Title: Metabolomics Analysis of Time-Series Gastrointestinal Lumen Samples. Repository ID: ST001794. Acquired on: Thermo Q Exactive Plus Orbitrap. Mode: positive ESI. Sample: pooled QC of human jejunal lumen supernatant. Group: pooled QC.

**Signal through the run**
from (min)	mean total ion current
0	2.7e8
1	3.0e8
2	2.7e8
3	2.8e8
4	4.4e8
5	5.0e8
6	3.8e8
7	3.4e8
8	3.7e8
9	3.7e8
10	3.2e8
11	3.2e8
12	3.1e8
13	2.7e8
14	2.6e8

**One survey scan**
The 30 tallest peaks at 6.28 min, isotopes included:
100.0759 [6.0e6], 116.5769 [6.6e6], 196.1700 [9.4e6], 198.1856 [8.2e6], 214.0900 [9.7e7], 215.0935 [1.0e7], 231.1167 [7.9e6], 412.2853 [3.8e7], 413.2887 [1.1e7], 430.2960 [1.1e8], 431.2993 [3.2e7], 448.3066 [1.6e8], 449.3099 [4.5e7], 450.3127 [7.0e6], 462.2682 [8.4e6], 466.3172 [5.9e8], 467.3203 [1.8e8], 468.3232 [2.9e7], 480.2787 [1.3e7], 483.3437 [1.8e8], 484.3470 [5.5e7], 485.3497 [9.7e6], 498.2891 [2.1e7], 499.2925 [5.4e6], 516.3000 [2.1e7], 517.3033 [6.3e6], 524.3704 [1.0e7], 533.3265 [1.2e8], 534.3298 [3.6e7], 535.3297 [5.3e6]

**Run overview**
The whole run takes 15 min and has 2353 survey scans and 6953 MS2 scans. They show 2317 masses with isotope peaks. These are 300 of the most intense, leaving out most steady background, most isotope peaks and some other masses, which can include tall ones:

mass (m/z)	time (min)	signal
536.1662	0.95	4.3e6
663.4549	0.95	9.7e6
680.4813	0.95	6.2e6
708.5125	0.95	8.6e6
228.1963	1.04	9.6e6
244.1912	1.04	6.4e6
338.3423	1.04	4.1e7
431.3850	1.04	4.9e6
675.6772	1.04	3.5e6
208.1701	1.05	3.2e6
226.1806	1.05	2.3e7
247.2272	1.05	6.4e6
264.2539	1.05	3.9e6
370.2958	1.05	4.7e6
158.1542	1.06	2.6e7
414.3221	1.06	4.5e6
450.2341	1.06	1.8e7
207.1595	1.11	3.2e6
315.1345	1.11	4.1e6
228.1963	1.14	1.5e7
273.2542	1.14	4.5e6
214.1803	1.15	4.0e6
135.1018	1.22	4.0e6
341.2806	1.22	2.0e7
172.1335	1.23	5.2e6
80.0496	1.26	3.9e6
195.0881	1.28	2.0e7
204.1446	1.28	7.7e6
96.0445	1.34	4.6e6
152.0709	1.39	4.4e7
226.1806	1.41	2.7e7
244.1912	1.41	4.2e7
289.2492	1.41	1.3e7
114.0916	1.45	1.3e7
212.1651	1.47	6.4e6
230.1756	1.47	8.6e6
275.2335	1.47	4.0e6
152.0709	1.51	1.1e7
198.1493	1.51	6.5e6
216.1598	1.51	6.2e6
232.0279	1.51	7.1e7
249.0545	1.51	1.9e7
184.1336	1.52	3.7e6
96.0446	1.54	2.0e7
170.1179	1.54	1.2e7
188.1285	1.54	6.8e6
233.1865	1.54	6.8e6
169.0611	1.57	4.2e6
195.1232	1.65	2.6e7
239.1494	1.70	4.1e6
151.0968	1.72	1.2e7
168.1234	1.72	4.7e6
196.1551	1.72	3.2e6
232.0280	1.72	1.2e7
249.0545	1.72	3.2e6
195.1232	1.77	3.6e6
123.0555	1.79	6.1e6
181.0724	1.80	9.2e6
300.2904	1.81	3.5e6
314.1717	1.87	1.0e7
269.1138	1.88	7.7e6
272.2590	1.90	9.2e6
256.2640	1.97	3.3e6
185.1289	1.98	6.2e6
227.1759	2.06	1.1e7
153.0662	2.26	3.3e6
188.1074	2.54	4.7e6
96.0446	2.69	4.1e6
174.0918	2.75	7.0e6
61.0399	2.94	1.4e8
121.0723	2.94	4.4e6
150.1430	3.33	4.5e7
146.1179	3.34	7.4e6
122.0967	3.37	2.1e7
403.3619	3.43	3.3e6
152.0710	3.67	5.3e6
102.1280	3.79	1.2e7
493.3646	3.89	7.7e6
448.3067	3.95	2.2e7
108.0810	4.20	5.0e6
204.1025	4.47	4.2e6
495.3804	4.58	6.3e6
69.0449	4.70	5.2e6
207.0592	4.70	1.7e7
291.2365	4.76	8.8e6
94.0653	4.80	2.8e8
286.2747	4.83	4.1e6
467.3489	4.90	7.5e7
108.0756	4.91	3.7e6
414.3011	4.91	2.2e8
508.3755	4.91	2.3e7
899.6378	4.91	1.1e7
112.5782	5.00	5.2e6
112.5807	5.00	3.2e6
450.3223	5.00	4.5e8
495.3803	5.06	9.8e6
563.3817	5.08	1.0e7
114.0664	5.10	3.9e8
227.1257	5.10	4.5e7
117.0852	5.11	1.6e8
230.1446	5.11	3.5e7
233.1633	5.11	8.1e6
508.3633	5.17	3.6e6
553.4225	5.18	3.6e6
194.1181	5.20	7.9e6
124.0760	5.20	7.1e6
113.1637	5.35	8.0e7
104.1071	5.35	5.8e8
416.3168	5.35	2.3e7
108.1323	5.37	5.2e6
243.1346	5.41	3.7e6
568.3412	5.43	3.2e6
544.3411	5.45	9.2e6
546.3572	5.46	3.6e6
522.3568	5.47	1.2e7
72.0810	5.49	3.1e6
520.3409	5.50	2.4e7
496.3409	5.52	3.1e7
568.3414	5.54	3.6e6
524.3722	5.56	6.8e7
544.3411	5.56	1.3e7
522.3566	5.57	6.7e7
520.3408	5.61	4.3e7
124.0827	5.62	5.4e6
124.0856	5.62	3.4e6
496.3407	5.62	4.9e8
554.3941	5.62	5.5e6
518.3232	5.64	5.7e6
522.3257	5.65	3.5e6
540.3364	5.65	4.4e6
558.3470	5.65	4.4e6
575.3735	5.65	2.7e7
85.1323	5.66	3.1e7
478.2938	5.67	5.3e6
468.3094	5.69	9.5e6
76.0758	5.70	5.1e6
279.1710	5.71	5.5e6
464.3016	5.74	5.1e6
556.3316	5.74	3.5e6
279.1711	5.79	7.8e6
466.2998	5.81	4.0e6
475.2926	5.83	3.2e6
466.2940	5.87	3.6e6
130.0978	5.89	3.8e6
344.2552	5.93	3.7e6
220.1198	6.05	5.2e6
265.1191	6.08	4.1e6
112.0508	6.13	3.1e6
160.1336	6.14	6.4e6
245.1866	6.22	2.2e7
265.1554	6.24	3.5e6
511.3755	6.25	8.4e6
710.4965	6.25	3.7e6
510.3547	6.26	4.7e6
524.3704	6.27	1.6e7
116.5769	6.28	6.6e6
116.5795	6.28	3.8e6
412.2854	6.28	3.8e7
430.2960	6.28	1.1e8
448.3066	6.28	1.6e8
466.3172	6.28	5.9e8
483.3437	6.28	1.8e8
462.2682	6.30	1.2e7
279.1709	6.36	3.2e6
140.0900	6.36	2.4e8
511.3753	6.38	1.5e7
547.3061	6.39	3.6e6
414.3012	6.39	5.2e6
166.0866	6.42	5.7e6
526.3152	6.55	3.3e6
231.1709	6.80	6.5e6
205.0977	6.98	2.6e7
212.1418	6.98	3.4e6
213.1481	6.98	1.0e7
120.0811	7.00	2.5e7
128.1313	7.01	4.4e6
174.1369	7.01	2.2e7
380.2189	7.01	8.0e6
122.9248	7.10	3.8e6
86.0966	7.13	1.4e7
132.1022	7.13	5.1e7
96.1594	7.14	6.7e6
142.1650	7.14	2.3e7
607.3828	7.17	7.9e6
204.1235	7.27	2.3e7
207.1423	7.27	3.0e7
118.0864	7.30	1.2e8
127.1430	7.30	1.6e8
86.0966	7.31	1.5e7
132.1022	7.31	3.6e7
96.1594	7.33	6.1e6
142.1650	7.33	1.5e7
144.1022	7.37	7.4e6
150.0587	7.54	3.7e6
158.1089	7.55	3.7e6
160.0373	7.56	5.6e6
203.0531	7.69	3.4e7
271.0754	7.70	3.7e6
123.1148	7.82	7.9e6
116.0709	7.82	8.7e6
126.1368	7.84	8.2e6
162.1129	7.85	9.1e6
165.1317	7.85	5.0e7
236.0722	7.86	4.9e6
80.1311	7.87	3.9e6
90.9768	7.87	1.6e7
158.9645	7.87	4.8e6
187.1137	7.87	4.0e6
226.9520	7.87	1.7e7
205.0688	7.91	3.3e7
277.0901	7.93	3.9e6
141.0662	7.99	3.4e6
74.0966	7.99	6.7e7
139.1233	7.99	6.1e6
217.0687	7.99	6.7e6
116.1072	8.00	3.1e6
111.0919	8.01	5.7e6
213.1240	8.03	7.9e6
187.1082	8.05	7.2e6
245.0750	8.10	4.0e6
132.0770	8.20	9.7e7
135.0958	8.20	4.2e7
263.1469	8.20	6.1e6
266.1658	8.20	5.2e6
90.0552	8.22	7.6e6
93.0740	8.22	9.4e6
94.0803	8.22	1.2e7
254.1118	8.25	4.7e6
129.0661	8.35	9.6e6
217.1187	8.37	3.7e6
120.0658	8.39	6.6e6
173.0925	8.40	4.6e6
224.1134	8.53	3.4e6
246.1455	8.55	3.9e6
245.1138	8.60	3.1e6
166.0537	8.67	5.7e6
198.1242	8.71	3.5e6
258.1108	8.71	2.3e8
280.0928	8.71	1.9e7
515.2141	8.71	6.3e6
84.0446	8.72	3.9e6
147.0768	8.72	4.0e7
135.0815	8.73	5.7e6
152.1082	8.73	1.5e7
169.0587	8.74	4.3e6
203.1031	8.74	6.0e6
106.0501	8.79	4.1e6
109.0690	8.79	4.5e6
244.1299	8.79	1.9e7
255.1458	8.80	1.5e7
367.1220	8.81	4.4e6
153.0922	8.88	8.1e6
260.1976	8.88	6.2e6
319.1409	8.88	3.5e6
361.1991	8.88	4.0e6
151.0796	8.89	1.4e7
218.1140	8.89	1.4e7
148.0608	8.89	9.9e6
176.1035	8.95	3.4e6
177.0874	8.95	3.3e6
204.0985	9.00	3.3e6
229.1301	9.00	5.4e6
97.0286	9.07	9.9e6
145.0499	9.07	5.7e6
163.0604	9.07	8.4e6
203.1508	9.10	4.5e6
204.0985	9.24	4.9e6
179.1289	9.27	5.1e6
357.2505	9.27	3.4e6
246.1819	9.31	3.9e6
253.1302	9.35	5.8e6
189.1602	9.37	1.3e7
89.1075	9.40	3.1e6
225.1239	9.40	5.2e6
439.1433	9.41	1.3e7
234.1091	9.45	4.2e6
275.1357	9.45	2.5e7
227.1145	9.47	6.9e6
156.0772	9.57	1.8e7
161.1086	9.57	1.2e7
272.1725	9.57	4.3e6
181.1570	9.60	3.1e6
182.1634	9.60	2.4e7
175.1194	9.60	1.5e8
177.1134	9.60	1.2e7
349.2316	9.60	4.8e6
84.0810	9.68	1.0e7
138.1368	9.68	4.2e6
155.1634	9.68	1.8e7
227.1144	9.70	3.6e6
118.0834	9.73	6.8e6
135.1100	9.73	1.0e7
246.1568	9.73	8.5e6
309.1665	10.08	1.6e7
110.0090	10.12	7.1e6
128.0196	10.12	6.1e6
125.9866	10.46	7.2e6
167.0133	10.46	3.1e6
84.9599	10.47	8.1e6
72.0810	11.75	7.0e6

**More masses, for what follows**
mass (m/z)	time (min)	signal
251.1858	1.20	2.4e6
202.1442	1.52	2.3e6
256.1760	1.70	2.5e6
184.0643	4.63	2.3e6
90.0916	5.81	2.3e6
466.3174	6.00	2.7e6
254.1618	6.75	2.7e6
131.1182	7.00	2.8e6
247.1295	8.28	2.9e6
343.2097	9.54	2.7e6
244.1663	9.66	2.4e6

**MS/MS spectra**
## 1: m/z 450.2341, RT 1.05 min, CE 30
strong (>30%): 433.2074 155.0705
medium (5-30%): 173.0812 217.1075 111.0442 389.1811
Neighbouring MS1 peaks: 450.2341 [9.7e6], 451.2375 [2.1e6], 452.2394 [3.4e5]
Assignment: [M+NH4]+ of C20H32O10, probably 1,4,7,14,17,20-hexaoxacyclohexacosane-8,13,21,26-tetrone, O=C1CCCCC(=O)OCCOCCOC(=O)CCCCC(=O)OCCOCCO1. Class: Carboxylic acids and derivatives.
Peaks: m/z 111.0442 C6H7O2+; m/z 155.0705 C8H11O3+; m/z 173.0812 C8H13O4+; m/z 217.1075 C10H17O5+; m/z 389.1811 C18H29O9+; m/z 433.2074 C20H33O10+
Possible structures for C20H32O10 [M+NH4]+ (probability): 73% 1,4,7,14,17,20-hexaoxacyclohexacosane-8,13,21,26-tetrone, O=C1CCCCC(=O)OCCOCCOC(=O)CCCCC(=O)OCCOCCO1; 27% other

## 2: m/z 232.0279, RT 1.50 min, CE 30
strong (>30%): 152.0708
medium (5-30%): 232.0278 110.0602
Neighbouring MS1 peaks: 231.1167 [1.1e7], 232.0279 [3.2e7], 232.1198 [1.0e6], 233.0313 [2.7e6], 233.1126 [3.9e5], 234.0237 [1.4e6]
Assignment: [M+H]+ of C8H9NO5S: Paracetamol sulfate, CC(=O)Nc1ccc(OS(=O)(=O)O)cc1.
Peaks: m/z 110.0602 C6H8NO+; m/z 152.0708 C8H10NO2+ (piece *Oc1ccc(NC(C)=O)cc1); m/z 232.0278 precursor
Possible structures for C8H9NO5S [M+H]+ (probability): 91% Paracetamol sulfate, CC(=O)Nc1ccc(OS(=O)(=O)O)cc1; 9% other

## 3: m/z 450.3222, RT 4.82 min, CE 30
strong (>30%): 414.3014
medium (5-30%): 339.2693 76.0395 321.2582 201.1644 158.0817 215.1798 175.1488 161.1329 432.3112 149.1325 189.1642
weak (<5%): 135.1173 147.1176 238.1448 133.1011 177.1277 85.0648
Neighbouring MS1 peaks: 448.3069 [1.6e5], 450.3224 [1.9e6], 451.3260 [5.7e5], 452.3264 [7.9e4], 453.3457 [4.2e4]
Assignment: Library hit: Glycoursodeoxycholic acid; C26H43NO5; [M+H]+; CC(CCC(=O)NCC(=O)O)C1CCC2C3C(O)CC4CC(O)CCC4(C)C3CCC12C. Ambiguous: glycodeoxycholic acid (CC(CCC(=O)NCC(=O)O)C1CCC2C3CCC4CC(O)CCC4(C)C3CC(O)C12C) fits too.
Peaks: m/z 76.0395 C2H6NO2+; m/z 85.0648 C5H9O+; m/z 133.1011 C10H13+; m/z 135.1173 C10H15+; m/z 147.1176 C11H15+; m/z 149.1325 C11H17+; m/z 158.0817 C7H12NO3+; m/z 161.1329 C12H17+; m/z 175.1488 C13H19+; m/z 177.1277 C12H17O+; m/z 189.1642 C14H21+; m/z 201.1644 C15H21+; m/z 215.1798 C16H23+; m/z 238.1448 C13H20NO3+; m/z 321.2582 C24H33+; m/z 339.2693 C24H35O+; m/z 414.3014 C26H40NO3+; m/z 432.3112 C26H42NO4+

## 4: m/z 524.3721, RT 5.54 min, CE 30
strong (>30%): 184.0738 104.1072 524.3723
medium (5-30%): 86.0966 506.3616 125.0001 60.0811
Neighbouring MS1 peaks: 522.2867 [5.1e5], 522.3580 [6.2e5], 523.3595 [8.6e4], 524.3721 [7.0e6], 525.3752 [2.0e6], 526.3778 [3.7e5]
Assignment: Level 3: LPC 18:0 | C26H54NO7P | [M+H]+. The spectrum gives chain length, not branching or attachment site.
Peaks: m/z 60.0811 C3H10N+; m/z 86.0966 C5H12N+; m/z 104.1072 C5H14NO+; m/z 125.0001 C2H6O4P+; m/z 184.0738 C5H15NO4P+; m/z 506.3616 C26H53NO6P+; m/z 524.3723 precursor

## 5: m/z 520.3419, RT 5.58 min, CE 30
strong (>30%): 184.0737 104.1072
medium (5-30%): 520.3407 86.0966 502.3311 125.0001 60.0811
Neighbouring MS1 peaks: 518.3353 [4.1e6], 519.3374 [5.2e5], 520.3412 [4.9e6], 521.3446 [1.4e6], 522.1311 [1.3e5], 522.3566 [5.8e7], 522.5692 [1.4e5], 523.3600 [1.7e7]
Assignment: Level 3: LPC 18:2 | C26H50NO7P | [M+H]+. The chain is known only by its carbons and double bonds.
Peaks: m/z 60.0811 C3H10N+; m/z 86.0966 C5H12N+; m/z 104.1072 C5H14NO+; m/z 125.0001 C2H6O4P+; m/z 184.0737 C5H15NO4P+; m/z 502.3311 C26H49NO6P+; m/z 520.3407 precursor

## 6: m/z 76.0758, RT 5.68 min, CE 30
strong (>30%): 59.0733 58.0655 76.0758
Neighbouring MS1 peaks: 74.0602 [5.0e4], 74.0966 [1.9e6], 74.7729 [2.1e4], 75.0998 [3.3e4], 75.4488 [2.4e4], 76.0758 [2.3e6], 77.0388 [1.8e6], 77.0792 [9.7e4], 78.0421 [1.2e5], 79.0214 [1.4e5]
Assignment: [M+H]+ of C3H9NO: Trimethylamine N-oxide, C[N+](C)(C)[O-]. Class: Organonitrogen compounds.
Peaks: m/z 58.0655 C3H8N+; m/z 76.0758 precursor
Possible structures for C3H9NO [M+H]+ (probability): 90% Trimethylamine N-oxide, C[N+](C)(C)[O-]; 10% other

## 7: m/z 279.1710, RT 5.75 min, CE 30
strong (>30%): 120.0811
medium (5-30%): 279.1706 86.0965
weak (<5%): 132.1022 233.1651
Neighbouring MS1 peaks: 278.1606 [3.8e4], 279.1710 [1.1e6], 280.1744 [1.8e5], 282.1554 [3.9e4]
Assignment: [M+H]+ of C15H22N2O3; a weak lead is H-Phe-Leu-OH, CC(C)CC(NC(=O)C(N)Cc1ccccc1)C(=O)O or something close to it.
Peaks: m/z 86.0965 C5H12N+; m/z 120.0811 C8H10N+; m/z 132.1022 C6H14NO2+; m/z 233.1651 C14H21N2O+; m/z 279.1706 precursor

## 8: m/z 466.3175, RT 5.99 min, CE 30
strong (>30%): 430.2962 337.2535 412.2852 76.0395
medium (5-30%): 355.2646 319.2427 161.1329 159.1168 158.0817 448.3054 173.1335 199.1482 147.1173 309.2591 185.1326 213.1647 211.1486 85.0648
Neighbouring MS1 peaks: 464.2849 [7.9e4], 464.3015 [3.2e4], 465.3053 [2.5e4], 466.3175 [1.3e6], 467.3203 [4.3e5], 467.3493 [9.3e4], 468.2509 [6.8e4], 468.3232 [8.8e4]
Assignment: [M+H]+ of C26H43NO6; best candidate, uncertain: glycohyocholic acid, CC(CCC(=O)NCC(=O)O)C1CCC2C3C(O)C(O)C4CC(O)CCC4(C)C3CCC12C.
Peaks: m/z 76.0395 C2H6NO2+; m/z 85.0648 C5H9O+; m/z 147.1173 C11H15+; m/z 158.0817 C7H12NO3+; m/z 159.1168 C12H15+; m/z 161.1329 C12H17+; m/z 173.1335 C13H17+; m/z 185.1326 C14H17+; m/z 199.1482 C15H19+; m/z 211.1486 C16H19+; m/z 213.1647 C16H21+; m/z 309.2591 C23H33+; m/z 319.2427 C24H31+; m/z 337.2535 C24H33O+; m/z 355.2646 C24H35O2+; m/z 412.2852 C26H38NO3+; m/z 430.2962 C26H40NO4+
Possible structures for C26H43NO6 [M+H]+ (probability): 69% glycohyocholic acid, CC(CCC(=O)NCC(=O)O)C1CCC2C3C(O)C(O)C4CC(O)CCC4(C)C3CCC12C; 31% other

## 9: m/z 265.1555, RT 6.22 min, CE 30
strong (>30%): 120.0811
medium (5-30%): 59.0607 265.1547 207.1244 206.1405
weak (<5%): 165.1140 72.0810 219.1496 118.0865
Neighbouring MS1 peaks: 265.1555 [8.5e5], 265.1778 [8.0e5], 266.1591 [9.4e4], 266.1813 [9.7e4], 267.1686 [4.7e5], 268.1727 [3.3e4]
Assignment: Likely Phenylalanylvaline, CC(C)C(NC(=O)C(N)Cc1ccccc1)C(=O)O or a close isomer (C14H20N2O3, [M+H]+). The spectrum may be mixed.
Peaks: m/z 59.0607 C2H7N2+; m/z 120.0811 C8H10N+; m/z 265.1547 precursor

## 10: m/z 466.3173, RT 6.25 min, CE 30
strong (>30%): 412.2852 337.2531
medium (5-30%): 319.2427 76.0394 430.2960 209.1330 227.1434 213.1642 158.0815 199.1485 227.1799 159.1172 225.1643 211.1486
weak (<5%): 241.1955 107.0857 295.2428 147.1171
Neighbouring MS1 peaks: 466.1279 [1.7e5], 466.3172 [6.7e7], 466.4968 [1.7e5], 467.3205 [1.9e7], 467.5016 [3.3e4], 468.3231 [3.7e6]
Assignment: C26H43NO6, seen as [M+H]+. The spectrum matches glycocholic acid, CC(CCC(=O)NCC(=O)O)C1CCC2C3C(O)CC4CC(O)CCC4(C)C3CC(O)C12C (MSI level 2). Regioisomers cannot be ruled out by MS2.
Peaks: m/z 76.0394 C2H6NO2+; m/z 107.0857 C8H11+; m/z 147.1171 C11H15+; m/z 158.0815 C7H12NO3+ (piece *C(C)CCC(=O)NCC(=O)O); m/z 159.1172 C12H15+; m/z 199.1485 C15H19+; m/z 209.1330 C16H17+; m/z 211.1486 C16H19+; m/z 213.1642 C16H21+; m/z 225.1643 C17H21+; m/z 227.1434 C16H19O+; m/z 227.1799 C17H23+; m/z 241.1955 C18H25+; m/z 319.2427 C24H31+; m/z 337.2531 C24H33O+; m/z 412.2852 C26H38NO3+; m/z 430.2960 C26H40NO4+

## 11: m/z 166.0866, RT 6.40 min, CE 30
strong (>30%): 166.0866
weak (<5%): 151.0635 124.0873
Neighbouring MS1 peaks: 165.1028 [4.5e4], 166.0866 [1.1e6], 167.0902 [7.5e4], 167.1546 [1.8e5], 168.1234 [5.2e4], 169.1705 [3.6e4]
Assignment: [M+H]+ of C9H11NO2; best candidate, uncertain: 4-(Dimethylamino)benzoic acid, CN(C)c1ccc(C(=O)O)cc1.
Peaks: m/z 151.0635 C8H9NO2+•; m/z 166.0866 precursor
Possible structures for C9H11NO2 [M+H]+ (probability): 63% 4-(Dimethylamino)benzoic acid, CN(C)c1ccc(C(=O)O)cc1; 37% other

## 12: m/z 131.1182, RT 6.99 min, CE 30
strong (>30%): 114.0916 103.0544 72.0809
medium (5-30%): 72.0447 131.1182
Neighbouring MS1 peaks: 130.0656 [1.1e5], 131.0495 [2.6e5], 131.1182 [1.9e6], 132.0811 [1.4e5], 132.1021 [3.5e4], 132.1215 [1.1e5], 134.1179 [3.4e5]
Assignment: [M+H]+ of C6H14N2O, probably N-acetylputrescine, CC(=O)NCCCCN. Class: Carboximidic acids and derivatives.
Peaks: m/z 72.0447 C3H6NO+; m/z 72.0809 C4H10N+ (piece *CCCCN); m/z 114.0916 C6H12NO+; m/z 131.1182 precursor
Possible structures for C6H14N2O [M+H]+ (probability): 79% N-acetylputrescine, CC(=O)NCCCCN; 21% other

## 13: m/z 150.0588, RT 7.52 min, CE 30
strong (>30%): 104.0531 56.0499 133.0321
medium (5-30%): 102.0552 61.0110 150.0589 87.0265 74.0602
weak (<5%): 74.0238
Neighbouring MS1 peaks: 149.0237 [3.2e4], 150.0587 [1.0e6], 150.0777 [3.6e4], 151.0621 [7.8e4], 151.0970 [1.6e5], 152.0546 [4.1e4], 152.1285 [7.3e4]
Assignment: Level 2: Methionine | C5H11NO2S | [M+H]+ | CSCCC(N)C(=O)O Regioisomers cannot be ruled out by MS2.
Peaks: m/z 56.0499 C3H6N+; m/z 61.0110 C2H5S+; m/z 74.0238 C2H4NO2+; m/z 74.0602 C3H8NO+; m/z 87.0265 C4H7S+; m/z 102.0552 C4H8NO2+; m/z 104.0531 C4H10NS+; m/z 133.0321 C5H9O2S+; m/z 150.0589 precursor

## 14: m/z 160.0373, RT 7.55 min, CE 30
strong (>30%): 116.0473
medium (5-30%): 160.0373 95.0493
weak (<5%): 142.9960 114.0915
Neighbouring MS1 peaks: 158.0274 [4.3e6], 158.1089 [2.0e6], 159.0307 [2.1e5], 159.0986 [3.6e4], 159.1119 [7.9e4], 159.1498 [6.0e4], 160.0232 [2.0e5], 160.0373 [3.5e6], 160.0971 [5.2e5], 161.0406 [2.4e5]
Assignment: [M+Na]+ of C7H7NO2, probably phenylcarbamic acid, O=C(O)Nc1ccccc1.
Peaks: m/z 95.0493 C6H7O+; m/z 116.0473 C6H7NNa+; m/z 160.0373 precursor
Possible structures for C7H7NO2 [M+Na]+ (probability): 72% phenylcarbamic acid, O=C(O)Nc1ccccc1; 28% other

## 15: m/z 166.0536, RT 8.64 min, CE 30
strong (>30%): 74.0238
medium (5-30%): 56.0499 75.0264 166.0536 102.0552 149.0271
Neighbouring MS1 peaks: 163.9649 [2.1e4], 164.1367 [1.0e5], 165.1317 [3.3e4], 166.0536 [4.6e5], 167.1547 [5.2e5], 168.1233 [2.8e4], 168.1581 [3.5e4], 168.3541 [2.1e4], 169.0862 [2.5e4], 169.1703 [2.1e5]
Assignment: Level 2: Methionine sulfoxide | C5H11NO3S | [M+H]+ | C(N)(CCS(C)=O)C(=O)O.
Peaks: m/z 56.0499 C3H6N+; m/z 74.0238 C2H4NO2+; m/z 102.0552 C4H8NO2+ (piece *CCC(N)C(=O)O); m/z 149.0271 C5H9O3S+; m/z 166.0536 precursor

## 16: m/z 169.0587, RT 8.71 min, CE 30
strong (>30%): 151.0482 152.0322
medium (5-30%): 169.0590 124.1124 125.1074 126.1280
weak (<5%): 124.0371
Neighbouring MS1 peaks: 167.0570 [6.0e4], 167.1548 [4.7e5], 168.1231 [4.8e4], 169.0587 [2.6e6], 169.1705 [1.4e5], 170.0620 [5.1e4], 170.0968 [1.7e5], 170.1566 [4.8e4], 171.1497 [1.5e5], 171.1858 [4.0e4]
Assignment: [M+Na]+ of C5H10N2O3, probably Glutamine, NC(=O)CCC(N)C(=O)O.
Peaks: m/z 124.0371 C4H7NNaO2+; m/z 151.0482 C5H8N2NaO2+; m/z 152.0322 C5H7NNaO3+; m/z 169.0590 precursor
Possible structures for C5H10N2O3 [M+Na]+ (probability): 86% Glutamine, NC(=O)CCC(N)C(=O)O; 3% Isoglutamine, NC(=O)C(N)CCC(=O)O; 11% other

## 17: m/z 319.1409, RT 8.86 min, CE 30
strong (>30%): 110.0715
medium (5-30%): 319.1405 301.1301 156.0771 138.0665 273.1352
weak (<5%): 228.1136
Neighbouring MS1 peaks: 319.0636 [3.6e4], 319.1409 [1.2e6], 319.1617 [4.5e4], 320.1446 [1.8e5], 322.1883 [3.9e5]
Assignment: [M+H]+ of C15H18N4O4; a weak lead is histidyltyrosine, NC(Cc1cnc[nH]1)C(=O)NC(Cc1ccc(O)cc1)C(=O)O or something close to it. Class: Carboxylic acids and derivatives.
Peaks: m/z 110.0715 C5H8N3+; m/z 138.0665 C6H8N3O+; m/z 156.0771 C6H10N3O2+; m/z 273.1352 C14H17N4O2+; m/z 301.1301 C15H17N4O3+; m/z 319.1405 precursor
Possible structures for C15H18N4O4 [M+H]+ (probability): 35% histidyltyrosine, NC(Cc1cnc[nH]1)C(=O)NC(Cc1ccc(O)cc1)C(=O)O; 65% other

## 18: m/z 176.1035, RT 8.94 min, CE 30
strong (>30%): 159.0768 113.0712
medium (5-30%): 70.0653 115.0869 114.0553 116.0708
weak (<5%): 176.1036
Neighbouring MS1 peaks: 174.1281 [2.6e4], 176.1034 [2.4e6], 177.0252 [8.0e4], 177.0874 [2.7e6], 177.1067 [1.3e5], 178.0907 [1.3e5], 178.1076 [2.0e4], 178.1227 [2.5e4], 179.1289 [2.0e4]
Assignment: [M+H]+, C6H13N3O3, NC(=O)NCCCC(N)C(=O)O, Citrulline [level 2].
Peaks: m/z 70.0653 C4H8N+; m/z 113.0712 C5H9N2O+; m/z 114.0553 C5H8NO2+; m/z 115.0869 C5H11N2O+; m/z 116.0708 C5H10NO2+ (piece *CCCC(N)C(=O)O); m/z 159.0768 C6H11N2O3+; m/z 176.1036 precursor

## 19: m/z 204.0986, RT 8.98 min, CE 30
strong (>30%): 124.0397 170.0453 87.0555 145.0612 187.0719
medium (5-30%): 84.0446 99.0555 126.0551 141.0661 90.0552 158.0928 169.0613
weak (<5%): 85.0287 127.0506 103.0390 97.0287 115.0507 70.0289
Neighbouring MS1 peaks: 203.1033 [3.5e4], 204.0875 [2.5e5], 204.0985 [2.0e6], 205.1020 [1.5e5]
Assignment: Likely Asn-Ala, CC(NC(=O)C(N)CC(N)=O)C(=O)O or a close isomer (C7H13N3O4, [M+H]+). Class: Carboxylic acids and derivatives.
Peaks: m/z 84.0446 C4H6NO+; m/z 85.0287 C4H5O2+; m/z 87.0555 C3H7N2O+; m/z 90.0552 C3H8NO2+; m/z 99.0555 C4H7N2O+; m/z 103.0390 C4H7O3+; m/z 124.0397 C6H6NO2+; m/z 126.0551 C6H8NO2+; m/z 127.0506 C5H7N2O2+; m/z 141.0661 C6H9N2O2+; m/z 145.0612 C5H9N2O3+; m/z 158.0928 C6H12N3O2+; m/z 169.0613 C7H9N2O3+; m/z 187.0719 C7H11N2O4+

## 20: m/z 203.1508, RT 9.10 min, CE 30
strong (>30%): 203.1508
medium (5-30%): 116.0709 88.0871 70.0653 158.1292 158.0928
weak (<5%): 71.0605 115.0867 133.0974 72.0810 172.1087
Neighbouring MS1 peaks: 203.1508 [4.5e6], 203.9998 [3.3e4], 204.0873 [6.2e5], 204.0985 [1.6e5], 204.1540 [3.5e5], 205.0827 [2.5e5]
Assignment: [M+H]+ of C8H18N4O2; best candidate, uncertain: Symmetric dimethylarginine, CN=C(NC)NCCCC(N)C(=O)O.
Peaks: m/z 70.0653 C4H8N+; m/z 71.0605 C3H7N2+; m/z 72.0810 C4H10N+; m/z 88.0871 C3H10N3+; m/z 115.0867 C5H11N2O+; m/z 116.0709 C5H10NO2+; m/z 133.0974 C5H13N2O2+; m/z 158.0928 C6H12N3O2+; m/z 158.1292 C7H16N3O+; m/z 172.1087 C7H14N3O2+; m/z 203.1508 precursor
Possible structures for C8H18N4O2 [M+H]+ (probability): 53% Symmetric dimethylarginine, CN=C(NC)NCCCC(N)C(=O)O; 12% N,N-dimethylarginine, [H]N=C(NCCCC(N)C(=O)O)N(C)C; 35% other

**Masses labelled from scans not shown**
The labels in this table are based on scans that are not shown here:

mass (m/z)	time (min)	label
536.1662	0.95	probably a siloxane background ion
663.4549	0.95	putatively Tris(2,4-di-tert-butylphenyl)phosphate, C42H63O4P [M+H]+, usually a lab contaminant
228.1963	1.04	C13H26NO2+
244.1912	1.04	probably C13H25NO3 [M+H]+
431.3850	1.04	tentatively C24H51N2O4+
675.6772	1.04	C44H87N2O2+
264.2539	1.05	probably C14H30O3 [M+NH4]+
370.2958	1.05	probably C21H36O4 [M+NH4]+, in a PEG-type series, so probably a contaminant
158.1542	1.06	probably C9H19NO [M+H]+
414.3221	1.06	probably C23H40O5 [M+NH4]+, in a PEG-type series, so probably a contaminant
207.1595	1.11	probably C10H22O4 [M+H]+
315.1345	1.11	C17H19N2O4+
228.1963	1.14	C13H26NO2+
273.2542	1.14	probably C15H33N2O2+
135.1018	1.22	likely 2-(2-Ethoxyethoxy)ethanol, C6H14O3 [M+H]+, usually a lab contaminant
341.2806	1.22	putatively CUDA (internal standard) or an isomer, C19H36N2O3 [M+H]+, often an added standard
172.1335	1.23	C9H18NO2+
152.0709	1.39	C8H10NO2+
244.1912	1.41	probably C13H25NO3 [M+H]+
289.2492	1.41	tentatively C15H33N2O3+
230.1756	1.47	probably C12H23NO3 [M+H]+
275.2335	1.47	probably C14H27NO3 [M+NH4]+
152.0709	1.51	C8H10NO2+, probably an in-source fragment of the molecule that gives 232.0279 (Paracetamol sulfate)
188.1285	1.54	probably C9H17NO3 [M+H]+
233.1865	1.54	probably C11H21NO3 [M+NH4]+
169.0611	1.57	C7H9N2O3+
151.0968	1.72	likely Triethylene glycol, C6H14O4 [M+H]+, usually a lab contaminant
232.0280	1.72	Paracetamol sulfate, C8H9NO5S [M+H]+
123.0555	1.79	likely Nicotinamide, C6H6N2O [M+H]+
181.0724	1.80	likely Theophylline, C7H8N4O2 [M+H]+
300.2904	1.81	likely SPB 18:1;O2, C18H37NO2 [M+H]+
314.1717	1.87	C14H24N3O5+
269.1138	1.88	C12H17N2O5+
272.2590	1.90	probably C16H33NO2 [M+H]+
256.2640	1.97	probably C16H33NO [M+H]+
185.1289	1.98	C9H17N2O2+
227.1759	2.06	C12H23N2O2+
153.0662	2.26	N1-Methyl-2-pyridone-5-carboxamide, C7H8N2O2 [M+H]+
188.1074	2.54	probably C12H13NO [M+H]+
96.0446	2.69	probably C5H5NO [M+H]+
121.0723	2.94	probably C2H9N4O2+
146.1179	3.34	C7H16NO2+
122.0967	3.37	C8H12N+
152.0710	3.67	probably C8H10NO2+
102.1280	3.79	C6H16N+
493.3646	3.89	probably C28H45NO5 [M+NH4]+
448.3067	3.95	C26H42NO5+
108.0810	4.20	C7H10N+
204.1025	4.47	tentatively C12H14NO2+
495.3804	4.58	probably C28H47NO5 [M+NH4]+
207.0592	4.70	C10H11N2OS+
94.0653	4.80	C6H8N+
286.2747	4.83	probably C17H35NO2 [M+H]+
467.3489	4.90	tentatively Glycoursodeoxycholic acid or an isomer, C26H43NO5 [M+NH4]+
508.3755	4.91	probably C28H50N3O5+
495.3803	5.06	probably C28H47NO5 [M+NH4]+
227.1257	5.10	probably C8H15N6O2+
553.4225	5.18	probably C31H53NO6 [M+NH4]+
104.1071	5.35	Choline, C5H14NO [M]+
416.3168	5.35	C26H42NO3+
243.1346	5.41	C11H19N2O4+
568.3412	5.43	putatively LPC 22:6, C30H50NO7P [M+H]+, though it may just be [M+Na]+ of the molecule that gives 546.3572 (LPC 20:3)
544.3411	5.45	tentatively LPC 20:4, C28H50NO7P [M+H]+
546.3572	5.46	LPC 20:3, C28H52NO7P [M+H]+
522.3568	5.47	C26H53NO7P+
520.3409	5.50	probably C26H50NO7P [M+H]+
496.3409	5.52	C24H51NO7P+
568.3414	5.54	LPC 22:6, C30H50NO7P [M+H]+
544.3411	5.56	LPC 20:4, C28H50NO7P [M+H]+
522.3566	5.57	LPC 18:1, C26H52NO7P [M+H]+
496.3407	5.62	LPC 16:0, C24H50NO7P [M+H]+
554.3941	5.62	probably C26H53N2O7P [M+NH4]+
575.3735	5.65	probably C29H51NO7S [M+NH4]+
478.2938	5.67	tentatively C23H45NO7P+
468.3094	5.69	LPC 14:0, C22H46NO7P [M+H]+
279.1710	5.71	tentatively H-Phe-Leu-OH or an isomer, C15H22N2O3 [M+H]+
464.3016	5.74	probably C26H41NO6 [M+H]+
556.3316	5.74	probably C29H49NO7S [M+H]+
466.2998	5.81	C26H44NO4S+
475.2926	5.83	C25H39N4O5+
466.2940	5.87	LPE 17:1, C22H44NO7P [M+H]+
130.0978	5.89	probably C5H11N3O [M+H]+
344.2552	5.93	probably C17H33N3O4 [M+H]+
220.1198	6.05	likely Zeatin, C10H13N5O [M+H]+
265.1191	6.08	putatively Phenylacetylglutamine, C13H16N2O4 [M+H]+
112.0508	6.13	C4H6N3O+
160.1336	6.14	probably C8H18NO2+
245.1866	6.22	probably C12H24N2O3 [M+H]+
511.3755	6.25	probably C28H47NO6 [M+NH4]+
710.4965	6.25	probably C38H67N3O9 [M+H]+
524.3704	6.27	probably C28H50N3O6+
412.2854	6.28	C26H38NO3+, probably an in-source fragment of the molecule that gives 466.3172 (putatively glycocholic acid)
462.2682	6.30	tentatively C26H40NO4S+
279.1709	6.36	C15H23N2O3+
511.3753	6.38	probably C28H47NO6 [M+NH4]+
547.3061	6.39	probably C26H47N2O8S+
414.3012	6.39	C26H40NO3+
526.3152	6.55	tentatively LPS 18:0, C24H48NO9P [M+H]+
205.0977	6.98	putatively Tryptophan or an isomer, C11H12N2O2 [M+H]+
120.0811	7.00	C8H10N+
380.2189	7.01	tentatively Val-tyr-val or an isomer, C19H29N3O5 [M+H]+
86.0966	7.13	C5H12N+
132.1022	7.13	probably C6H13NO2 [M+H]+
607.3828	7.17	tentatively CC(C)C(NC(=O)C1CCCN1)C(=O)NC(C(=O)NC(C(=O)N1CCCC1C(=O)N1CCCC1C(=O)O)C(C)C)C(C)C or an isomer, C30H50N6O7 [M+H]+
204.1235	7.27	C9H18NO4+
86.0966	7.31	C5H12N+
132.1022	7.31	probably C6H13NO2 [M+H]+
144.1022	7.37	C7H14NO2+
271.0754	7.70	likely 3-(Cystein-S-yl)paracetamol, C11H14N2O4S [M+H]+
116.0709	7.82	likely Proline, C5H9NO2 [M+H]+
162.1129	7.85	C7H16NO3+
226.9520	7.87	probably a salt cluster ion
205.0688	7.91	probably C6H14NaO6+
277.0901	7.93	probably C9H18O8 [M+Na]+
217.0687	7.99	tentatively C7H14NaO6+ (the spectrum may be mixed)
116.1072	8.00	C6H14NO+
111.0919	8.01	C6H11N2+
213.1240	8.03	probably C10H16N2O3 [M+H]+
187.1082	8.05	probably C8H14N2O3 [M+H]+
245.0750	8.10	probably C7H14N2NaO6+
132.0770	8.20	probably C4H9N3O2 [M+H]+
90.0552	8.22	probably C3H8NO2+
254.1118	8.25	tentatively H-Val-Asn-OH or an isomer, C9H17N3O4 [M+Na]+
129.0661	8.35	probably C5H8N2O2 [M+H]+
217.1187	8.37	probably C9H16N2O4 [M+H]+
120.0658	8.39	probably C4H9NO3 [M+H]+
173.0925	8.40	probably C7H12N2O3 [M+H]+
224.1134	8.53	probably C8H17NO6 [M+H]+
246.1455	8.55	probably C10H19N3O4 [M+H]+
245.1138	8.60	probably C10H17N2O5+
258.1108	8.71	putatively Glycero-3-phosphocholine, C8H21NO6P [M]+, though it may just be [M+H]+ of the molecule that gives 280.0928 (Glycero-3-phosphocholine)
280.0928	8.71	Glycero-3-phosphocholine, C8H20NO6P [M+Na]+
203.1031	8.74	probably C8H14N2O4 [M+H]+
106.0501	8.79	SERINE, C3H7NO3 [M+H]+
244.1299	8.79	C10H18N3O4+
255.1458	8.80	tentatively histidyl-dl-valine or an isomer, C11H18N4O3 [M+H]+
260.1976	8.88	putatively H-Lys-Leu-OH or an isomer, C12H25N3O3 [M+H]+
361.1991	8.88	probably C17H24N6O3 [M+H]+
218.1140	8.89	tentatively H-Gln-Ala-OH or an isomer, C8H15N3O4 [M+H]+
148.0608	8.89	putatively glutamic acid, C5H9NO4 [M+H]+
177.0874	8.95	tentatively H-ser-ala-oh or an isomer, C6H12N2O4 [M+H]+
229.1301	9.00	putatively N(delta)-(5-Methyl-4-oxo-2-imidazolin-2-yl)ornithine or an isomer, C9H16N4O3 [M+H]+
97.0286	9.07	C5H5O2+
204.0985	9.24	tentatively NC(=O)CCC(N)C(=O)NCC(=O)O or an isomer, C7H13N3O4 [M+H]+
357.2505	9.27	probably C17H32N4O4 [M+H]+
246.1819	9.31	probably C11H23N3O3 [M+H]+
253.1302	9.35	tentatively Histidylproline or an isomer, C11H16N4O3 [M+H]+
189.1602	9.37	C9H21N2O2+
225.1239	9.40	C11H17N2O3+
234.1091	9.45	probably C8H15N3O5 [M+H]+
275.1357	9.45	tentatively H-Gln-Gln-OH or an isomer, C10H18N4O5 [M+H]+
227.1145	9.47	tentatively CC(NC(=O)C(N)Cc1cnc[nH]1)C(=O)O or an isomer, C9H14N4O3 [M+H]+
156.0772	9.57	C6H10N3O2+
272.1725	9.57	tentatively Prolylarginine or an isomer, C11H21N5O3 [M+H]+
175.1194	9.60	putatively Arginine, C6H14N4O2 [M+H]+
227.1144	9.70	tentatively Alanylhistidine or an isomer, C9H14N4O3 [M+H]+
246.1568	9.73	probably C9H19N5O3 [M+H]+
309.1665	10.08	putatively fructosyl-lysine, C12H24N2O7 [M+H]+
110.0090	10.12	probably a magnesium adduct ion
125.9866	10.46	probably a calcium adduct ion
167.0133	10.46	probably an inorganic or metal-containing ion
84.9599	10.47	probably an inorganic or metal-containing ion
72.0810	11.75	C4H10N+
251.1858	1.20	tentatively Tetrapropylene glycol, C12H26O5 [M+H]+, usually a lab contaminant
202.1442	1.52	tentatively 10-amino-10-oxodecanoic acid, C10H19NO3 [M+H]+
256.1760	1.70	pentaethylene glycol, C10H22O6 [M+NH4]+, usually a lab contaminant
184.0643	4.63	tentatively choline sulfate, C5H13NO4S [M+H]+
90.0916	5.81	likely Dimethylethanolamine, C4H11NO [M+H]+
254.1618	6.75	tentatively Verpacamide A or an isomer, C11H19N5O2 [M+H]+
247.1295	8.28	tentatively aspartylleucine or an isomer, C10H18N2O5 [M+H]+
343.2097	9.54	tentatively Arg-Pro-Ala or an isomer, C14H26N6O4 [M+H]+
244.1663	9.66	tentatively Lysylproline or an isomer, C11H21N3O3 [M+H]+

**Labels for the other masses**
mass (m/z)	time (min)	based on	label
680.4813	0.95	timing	probably [M+NH4]+ of the molecule that gives 663.4549 (putatively Tris(2,4-di-tert-butylphenyl)phosphate), usually a lab contaminant
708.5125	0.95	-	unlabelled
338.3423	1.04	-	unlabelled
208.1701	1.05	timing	probably [M+H-2H2O]+ of the molecule that gives 244.1912 (C13H25NO3)
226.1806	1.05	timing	probably [M+H-H2O]+ of the molecule that gives 244.1912 (C13H25NO3)
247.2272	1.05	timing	probably [M+H]+ of the molecule that gives 264.2539 (C14H30O3)
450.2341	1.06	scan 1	likely 1,4,7,14,17,20-hexaoxacyclohexacosane-8,13,21,26-tetrone, C20H32O10 [M+NH4]+, usually a lab contaminant
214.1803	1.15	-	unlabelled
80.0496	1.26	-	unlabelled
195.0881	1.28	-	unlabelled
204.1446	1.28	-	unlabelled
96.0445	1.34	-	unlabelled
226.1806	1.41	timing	probably [M+H-H2O]+ of the molecule that gives 244.1912 (C13H25NO3)
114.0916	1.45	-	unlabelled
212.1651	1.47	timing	probably [M+H-H2O]+ of the molecule that gives 230.1756 (C12H23NO3)
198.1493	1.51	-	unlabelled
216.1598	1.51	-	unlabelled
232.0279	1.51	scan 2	Paracetamol sulfate, C8H9NO5S [M+H]+
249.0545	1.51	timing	probably [M+NH4]+ of the molecule that gives 232.0279 (Paracetamol sulfate)
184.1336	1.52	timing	probably [M+H-H2O]+ of the molecule that gives 202.1442 (tentatively 10-amino-10-oxodecanoic acid)
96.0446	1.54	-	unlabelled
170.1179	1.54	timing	probably [M+H-H2O]+ of the molecule that gives 188.1285 (C9H17NO3)
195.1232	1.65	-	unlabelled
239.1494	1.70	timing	probably [M+H]+ of the molecule that gives 256.1760 (pentaethylene glycol), usually a lab contaminant
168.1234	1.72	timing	probably [M+NH4]+ of the molecule that gives 151.0968 (likely Triethylene glycol), usually a lab contaminant
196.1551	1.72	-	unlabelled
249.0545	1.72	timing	probably [M+NH4]+ of the molecule that gives 232.0280 (Paracetamol sulfate)
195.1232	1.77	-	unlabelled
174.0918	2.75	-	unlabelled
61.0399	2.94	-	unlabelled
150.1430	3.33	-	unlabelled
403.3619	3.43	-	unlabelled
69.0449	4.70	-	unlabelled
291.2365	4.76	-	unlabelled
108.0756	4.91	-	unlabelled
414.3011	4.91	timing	probably [M+H-2H2O]+ of the molecule that gives 467.3489 (tentatively Glycoursodeoxycholic acid or an isomer)
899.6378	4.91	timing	probably [2M+H]+ of the molecule that gives 467.3489 (tentatively Glycoursodeoxycholic acid or an isomer)
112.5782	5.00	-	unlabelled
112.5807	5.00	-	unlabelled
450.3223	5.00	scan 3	putatively Glycoursodeoxycholic acid or an isomer, C26H43NO5 [M+H]+
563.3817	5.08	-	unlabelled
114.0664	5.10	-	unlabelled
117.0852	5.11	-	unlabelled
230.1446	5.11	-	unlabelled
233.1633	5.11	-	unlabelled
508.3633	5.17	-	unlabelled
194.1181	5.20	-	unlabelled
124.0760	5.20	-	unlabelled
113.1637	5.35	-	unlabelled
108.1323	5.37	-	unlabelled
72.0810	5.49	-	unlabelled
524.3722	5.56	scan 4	LPC 18:0, C26H54NO7P [M+H]+
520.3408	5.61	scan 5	LPC 18:2, C26H50NO7P [M+H]+
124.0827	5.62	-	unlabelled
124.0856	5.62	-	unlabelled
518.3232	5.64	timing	probably [M+Na]+ of the molecule that gives 496.3407 (LPC 16:0)
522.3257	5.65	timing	probably [M+H-2H2O]+ of the molecule that gives 575.3735 (C29H51NO7S)
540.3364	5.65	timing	probably [M+H-H2O]+ of the molecule that gives 575.3735 (C29H51NO7S)
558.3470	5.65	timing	probably [M+H]+ of the molecule that gives 575.3735 (C29H51NO7S)
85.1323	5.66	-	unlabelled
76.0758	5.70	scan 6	Trimethylamine N-oxide, C3H9NO [M+H]+
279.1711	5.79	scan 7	tentatively H-Phe-Leu-OH or an isomer, C15H22N2O3 [M+H]+
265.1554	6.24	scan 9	likely Phenylalanylvaline or an isomer, C14H20N2O3 [M+H]+ (the spectrum may be mixed)
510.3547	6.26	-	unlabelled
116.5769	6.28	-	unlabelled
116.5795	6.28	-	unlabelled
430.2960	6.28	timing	probably [M+H-2H2O]+ of the molecule that gives 466.3172 (putatively glycocholic acid)
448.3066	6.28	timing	probably [M+H-H2O]+ of the molecule that gives 466.3172 (putatively glycocholic acid)
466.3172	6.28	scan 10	putatively glycocholic acid, C26H43NO6 [M+H]+
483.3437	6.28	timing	probably [M+NH4]+ of the molecule that gives 466.3172 (putatively glycocholic acid)
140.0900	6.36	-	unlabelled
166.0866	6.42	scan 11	tentatively 4-(Dimethylamino)benzoic acid, C9H11NO2 [M+H]+
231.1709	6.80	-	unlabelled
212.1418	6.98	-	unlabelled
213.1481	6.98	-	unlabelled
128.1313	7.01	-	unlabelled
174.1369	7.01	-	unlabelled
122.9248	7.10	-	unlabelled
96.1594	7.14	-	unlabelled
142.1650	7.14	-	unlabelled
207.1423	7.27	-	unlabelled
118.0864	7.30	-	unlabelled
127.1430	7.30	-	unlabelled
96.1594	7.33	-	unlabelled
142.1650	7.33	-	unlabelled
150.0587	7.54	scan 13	putatively Methionine, C5H11NO2S [M+H]+
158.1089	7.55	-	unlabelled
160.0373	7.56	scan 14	likely phenylcarbamic acid, C7H7NO2 [M+Na]+
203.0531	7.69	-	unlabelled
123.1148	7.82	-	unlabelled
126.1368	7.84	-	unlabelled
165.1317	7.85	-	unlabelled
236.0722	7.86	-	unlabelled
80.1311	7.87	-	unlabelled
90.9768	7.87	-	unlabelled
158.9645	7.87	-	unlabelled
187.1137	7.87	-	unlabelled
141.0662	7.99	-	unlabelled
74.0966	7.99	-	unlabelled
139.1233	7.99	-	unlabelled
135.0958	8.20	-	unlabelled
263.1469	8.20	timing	probably [2M+H]+ of the molecule that gives 132.0770 (C4H9N3O2)
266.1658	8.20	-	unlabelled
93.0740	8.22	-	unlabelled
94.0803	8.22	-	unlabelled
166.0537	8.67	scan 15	putatively Methionine sulfoxide, C5H11NO3S [M+H]+
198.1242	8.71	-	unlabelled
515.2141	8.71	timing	probably [2M+H]+ of the molecule that gives 280.0928 (Glycero-3-phosphocholine)
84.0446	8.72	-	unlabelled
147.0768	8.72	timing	probably [M+H]+ of the molecule that gives 169.0587 (likely Glutamine)
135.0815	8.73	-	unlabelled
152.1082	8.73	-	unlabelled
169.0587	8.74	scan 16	likely Glutamine, C5H10N2O3 [M+Na]+
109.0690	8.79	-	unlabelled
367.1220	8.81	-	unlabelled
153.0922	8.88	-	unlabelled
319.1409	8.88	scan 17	tentatively histidyltyrosine or an isomer, C15H18N4O4 [M+H]+
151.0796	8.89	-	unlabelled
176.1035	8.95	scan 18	putatively Citrulline, C6H13N3O3 [M+H]+
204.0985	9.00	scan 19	likely Asn-Ala or an isomer, C7H13N3O4 [M+H]+
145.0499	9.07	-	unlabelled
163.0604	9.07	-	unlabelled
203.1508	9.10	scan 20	tentatively Symmetric dimethylarginine, C8H18N4O2 [M+H]+
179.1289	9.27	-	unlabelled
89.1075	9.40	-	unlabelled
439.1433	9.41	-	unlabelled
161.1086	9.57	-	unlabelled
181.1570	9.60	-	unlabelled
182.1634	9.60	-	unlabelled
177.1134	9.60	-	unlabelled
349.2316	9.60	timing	probably [2M+H]+ of the molecule that gives 175.1194 (putatively Arginine)
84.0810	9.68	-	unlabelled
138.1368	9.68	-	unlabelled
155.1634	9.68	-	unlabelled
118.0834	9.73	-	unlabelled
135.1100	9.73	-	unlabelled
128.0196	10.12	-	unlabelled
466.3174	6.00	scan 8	tentatively glycohyocholic acid, C26H43NO6 [M+H]+
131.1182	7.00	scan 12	likely N-acetylputrescine, C6H14N2O [M+H]+

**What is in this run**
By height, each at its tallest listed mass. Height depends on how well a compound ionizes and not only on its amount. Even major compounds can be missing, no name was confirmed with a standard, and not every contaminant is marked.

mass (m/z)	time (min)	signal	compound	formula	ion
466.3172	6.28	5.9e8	putatively glycocholic acid	C26H43NO6	[M+H]+
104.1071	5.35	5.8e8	Choline	C5H14NO	[M]+
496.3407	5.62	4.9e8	LPC 16:0	C24H50NO7P	[M+H]+
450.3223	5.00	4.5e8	putatively Glycoursodeoxycholic acid or an isomer	C26H43NO5	[M+H]+
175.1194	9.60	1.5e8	putatively Arginine	C6H14N4O2	[M+H]+
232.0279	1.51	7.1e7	Paracetamol sulfate	C8H9NO5S	[M+H]+
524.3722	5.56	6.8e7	LPC 18:0	C26H54NO7P	[M+H]+
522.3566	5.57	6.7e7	LPC 18:1	C26H52NO7P	[M+H]+
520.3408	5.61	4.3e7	LPC 18:2	C26H50NO7P	[M+H]+
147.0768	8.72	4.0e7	likely Glutamine	C5H10N2O3	probably [M+H]+
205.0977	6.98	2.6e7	putatively Tryptophan or an isomer	C11H12N2O2	[M+H]+
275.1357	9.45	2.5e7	tentatively H-Gln-Gln-OH or an isomer	C10H18N4O5	[M+H]+
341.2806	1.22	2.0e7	putatively CUDA (internal standard) or an isomer, often an added standard	C19H36N2O3	[M+H]+
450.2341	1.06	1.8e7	likely 1,4,7,14,17,20-hexaoxacyclohexacosane-8,13,21,26-tetrone, usually a lab contaminant	C20H32O10	[M+NH4]+
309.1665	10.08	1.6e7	putatively fructosyl-lysine	C12H24N2O7	[M+H]+
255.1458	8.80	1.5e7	tentatively histidyl-dl-valine or an isomer	C11H18N4O3	[M+H]+
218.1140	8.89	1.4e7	tentatively H-Gln-Ala-OH or an isomer	C8H15N3O4	[M+H]+
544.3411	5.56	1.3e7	LPC 20:4	C28H50NO7P	[M+H]+
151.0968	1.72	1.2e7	likely Triethylene glycol, usually a lab contaminant	C6H14O4	[M+H]+
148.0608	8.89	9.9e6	putatively glutamic acid	C5H9NO4	[M+H]+
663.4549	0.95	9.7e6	putatively Tris(2,4-di-tert-butylphenyl)phosphate, usually a lab contaminant	C42H63O4P	[M+H]+
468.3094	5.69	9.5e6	LPC 14:0	C22H46NO7P	[M+H]+
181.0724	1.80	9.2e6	likely Theophylline	C7H8N4O2	[M+H]+
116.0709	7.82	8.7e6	likely Proline	C5H9NO2	[M+H]+
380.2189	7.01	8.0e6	tentatively Val-tyr-val or an isomer	C19H29N3O5	[M+H]+
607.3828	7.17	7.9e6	tentatively CC(C)C(NC(=O)C1CCCN1)C(=O)NC(C(=O)NC(C(=O)N1CCCC1C(=O)N1CCCC1C(=O)O)C(C)C)C(C)C or an isomer	C30H50N6O7	[M+H]+
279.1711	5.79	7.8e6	tentatively H-Phe-Leu-OH or an isomer	C15H22N2O3	[M+H]+
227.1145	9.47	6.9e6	tentatively CC(NC(=O)C(N)Cc1cnc[nH]1)C(=O)O or an isomer	C9H14N4O3	[M+H]+
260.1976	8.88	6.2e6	putatively H-Lys-Leu-OH or an isomer	C12H25N3O3	[M+H]+
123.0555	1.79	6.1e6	likely Nicotinamide	C6H6N2O	[M+H]+
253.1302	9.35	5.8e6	tentatively Histidylproline or an isomer	C11H16N4O3	[M+H]+
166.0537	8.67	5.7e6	putatively Methionine sulfoxide	C5H11NO3S	[M+H]+
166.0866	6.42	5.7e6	tentatively 4-(Dimethylamino)benzoic acid	C9H11NO2	[M+H]+
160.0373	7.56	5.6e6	likely phenylcarbamic acid	C7H7NO2	[M+Na]+
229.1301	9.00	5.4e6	putatively N(delta)-(5-Methyl-4-oxo-2-imidazolin-2-yl)ornithine or an isomer	C9H16N4O3	[M+H]+
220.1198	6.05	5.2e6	likely Zeatin	C10H13N5O	[M+H]+
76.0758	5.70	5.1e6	Trimethylamine N-oxide	C3H9NO	[M+H]+
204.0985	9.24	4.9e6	tentatively NC(=O)CCC(N)C(=O)NCC(=O)O or an isomer	C7H13N3O4	[M+H]+
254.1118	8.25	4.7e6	tentatively H-Val-Asn-OH or an isomer	C9H17N3O4	[M+Na]+
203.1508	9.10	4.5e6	tentatively Symmetric dimethylarginine	C8H18N4O2	[M+H]+
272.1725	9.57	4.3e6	tentatively Prolylarginine or an isomer	C11H21N5O3	[M+H]+
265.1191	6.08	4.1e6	putatively Phenylacetylglutamine	C13H16N2O4	[M+H]+
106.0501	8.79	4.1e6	SERINE	C3H7NO3	[M+H]+
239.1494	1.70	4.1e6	pentaethylene glycol, usually a lab contaminant	C10H22O6	probably [M+H]+
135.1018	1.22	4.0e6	likely 2-(2-Ethoxyethoxy)ethanol, usually a lab contaminant	C6H14O3	[M+H]+
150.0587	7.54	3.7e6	putatively Methionine	C5H11NO2S	[M+H]+
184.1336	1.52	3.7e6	tentatively 10-amino-10-oxodecanoic acid	C10H19NO3	probably [M+H-H2O]+
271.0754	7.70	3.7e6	likely 3-(Cystein-S-yl)paracetamol	C11H14N2O4S	[M+H]+
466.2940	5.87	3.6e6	LPE 17:1	C22H44NO7P	[M+H]+
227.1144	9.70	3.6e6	tentatively Alanylhistidine or an isomer	C9H14N4O3	[M+H]+
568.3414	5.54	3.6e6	LPC 22:6	C30H50NO7P	[M+H]+
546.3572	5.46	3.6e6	LPC 20:3	C28H52NO7P	[M+H]+
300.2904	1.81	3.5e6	likely SPB 18:1;O2	C18H37NO2	[M+H]+
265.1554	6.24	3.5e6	likely Phenylalanylvaline or an isomer (the spectrum may be mixed)	C14H20N2O3	[M+H]+
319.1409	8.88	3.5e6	tentatively histidyltyrosine or an isomer	C15H18N4O4	[M+H]+
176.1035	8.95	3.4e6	putatively Citrulline	C6H13N3O3	[M+H]+
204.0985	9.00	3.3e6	likely Asn-Ala or an isomer	C7H13N3O4	[M+H]+
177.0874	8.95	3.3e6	tentatively H-ser-ala-oh or an isomer	C6H12N2O4	[M+H]+
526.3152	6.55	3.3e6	tentatively LPS 18:0	C24H48NO9P	[M+H]+
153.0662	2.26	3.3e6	N1-Methyl-2-pyridone-5-carboxamide	C7H8N2O2	[M+H]+
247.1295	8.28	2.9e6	tentatively aspartylleucine or an isomer	C10H18N2O5	[M+H]+
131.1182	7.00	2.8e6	likely N-acetylputrescine	C6H14N2O	[M+H]+
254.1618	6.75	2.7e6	tentatively Verpacamide A or an isomer	C11H19N5O2	[M+H]+
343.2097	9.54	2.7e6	tentatively Arg-Pro-Ala or an isomer	C14H26N6O4	[M+H]+
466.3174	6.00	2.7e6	tentatively glycohyocholic acid	C26H43NO6	[M+H]+
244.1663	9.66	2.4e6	tentatively Lysylproline or an isomer	C11H21N3O3	[M+H]+
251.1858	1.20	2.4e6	tentatively Tetrapropylene glycol, usually a lab contaminant	C12H26O5	[M+H]+
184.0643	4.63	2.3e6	tentatively choline sulfate	C5H13NO4S	[M+H]+
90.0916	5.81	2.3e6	likely Dimethylethanolamine	C4H11NO	[M+H]+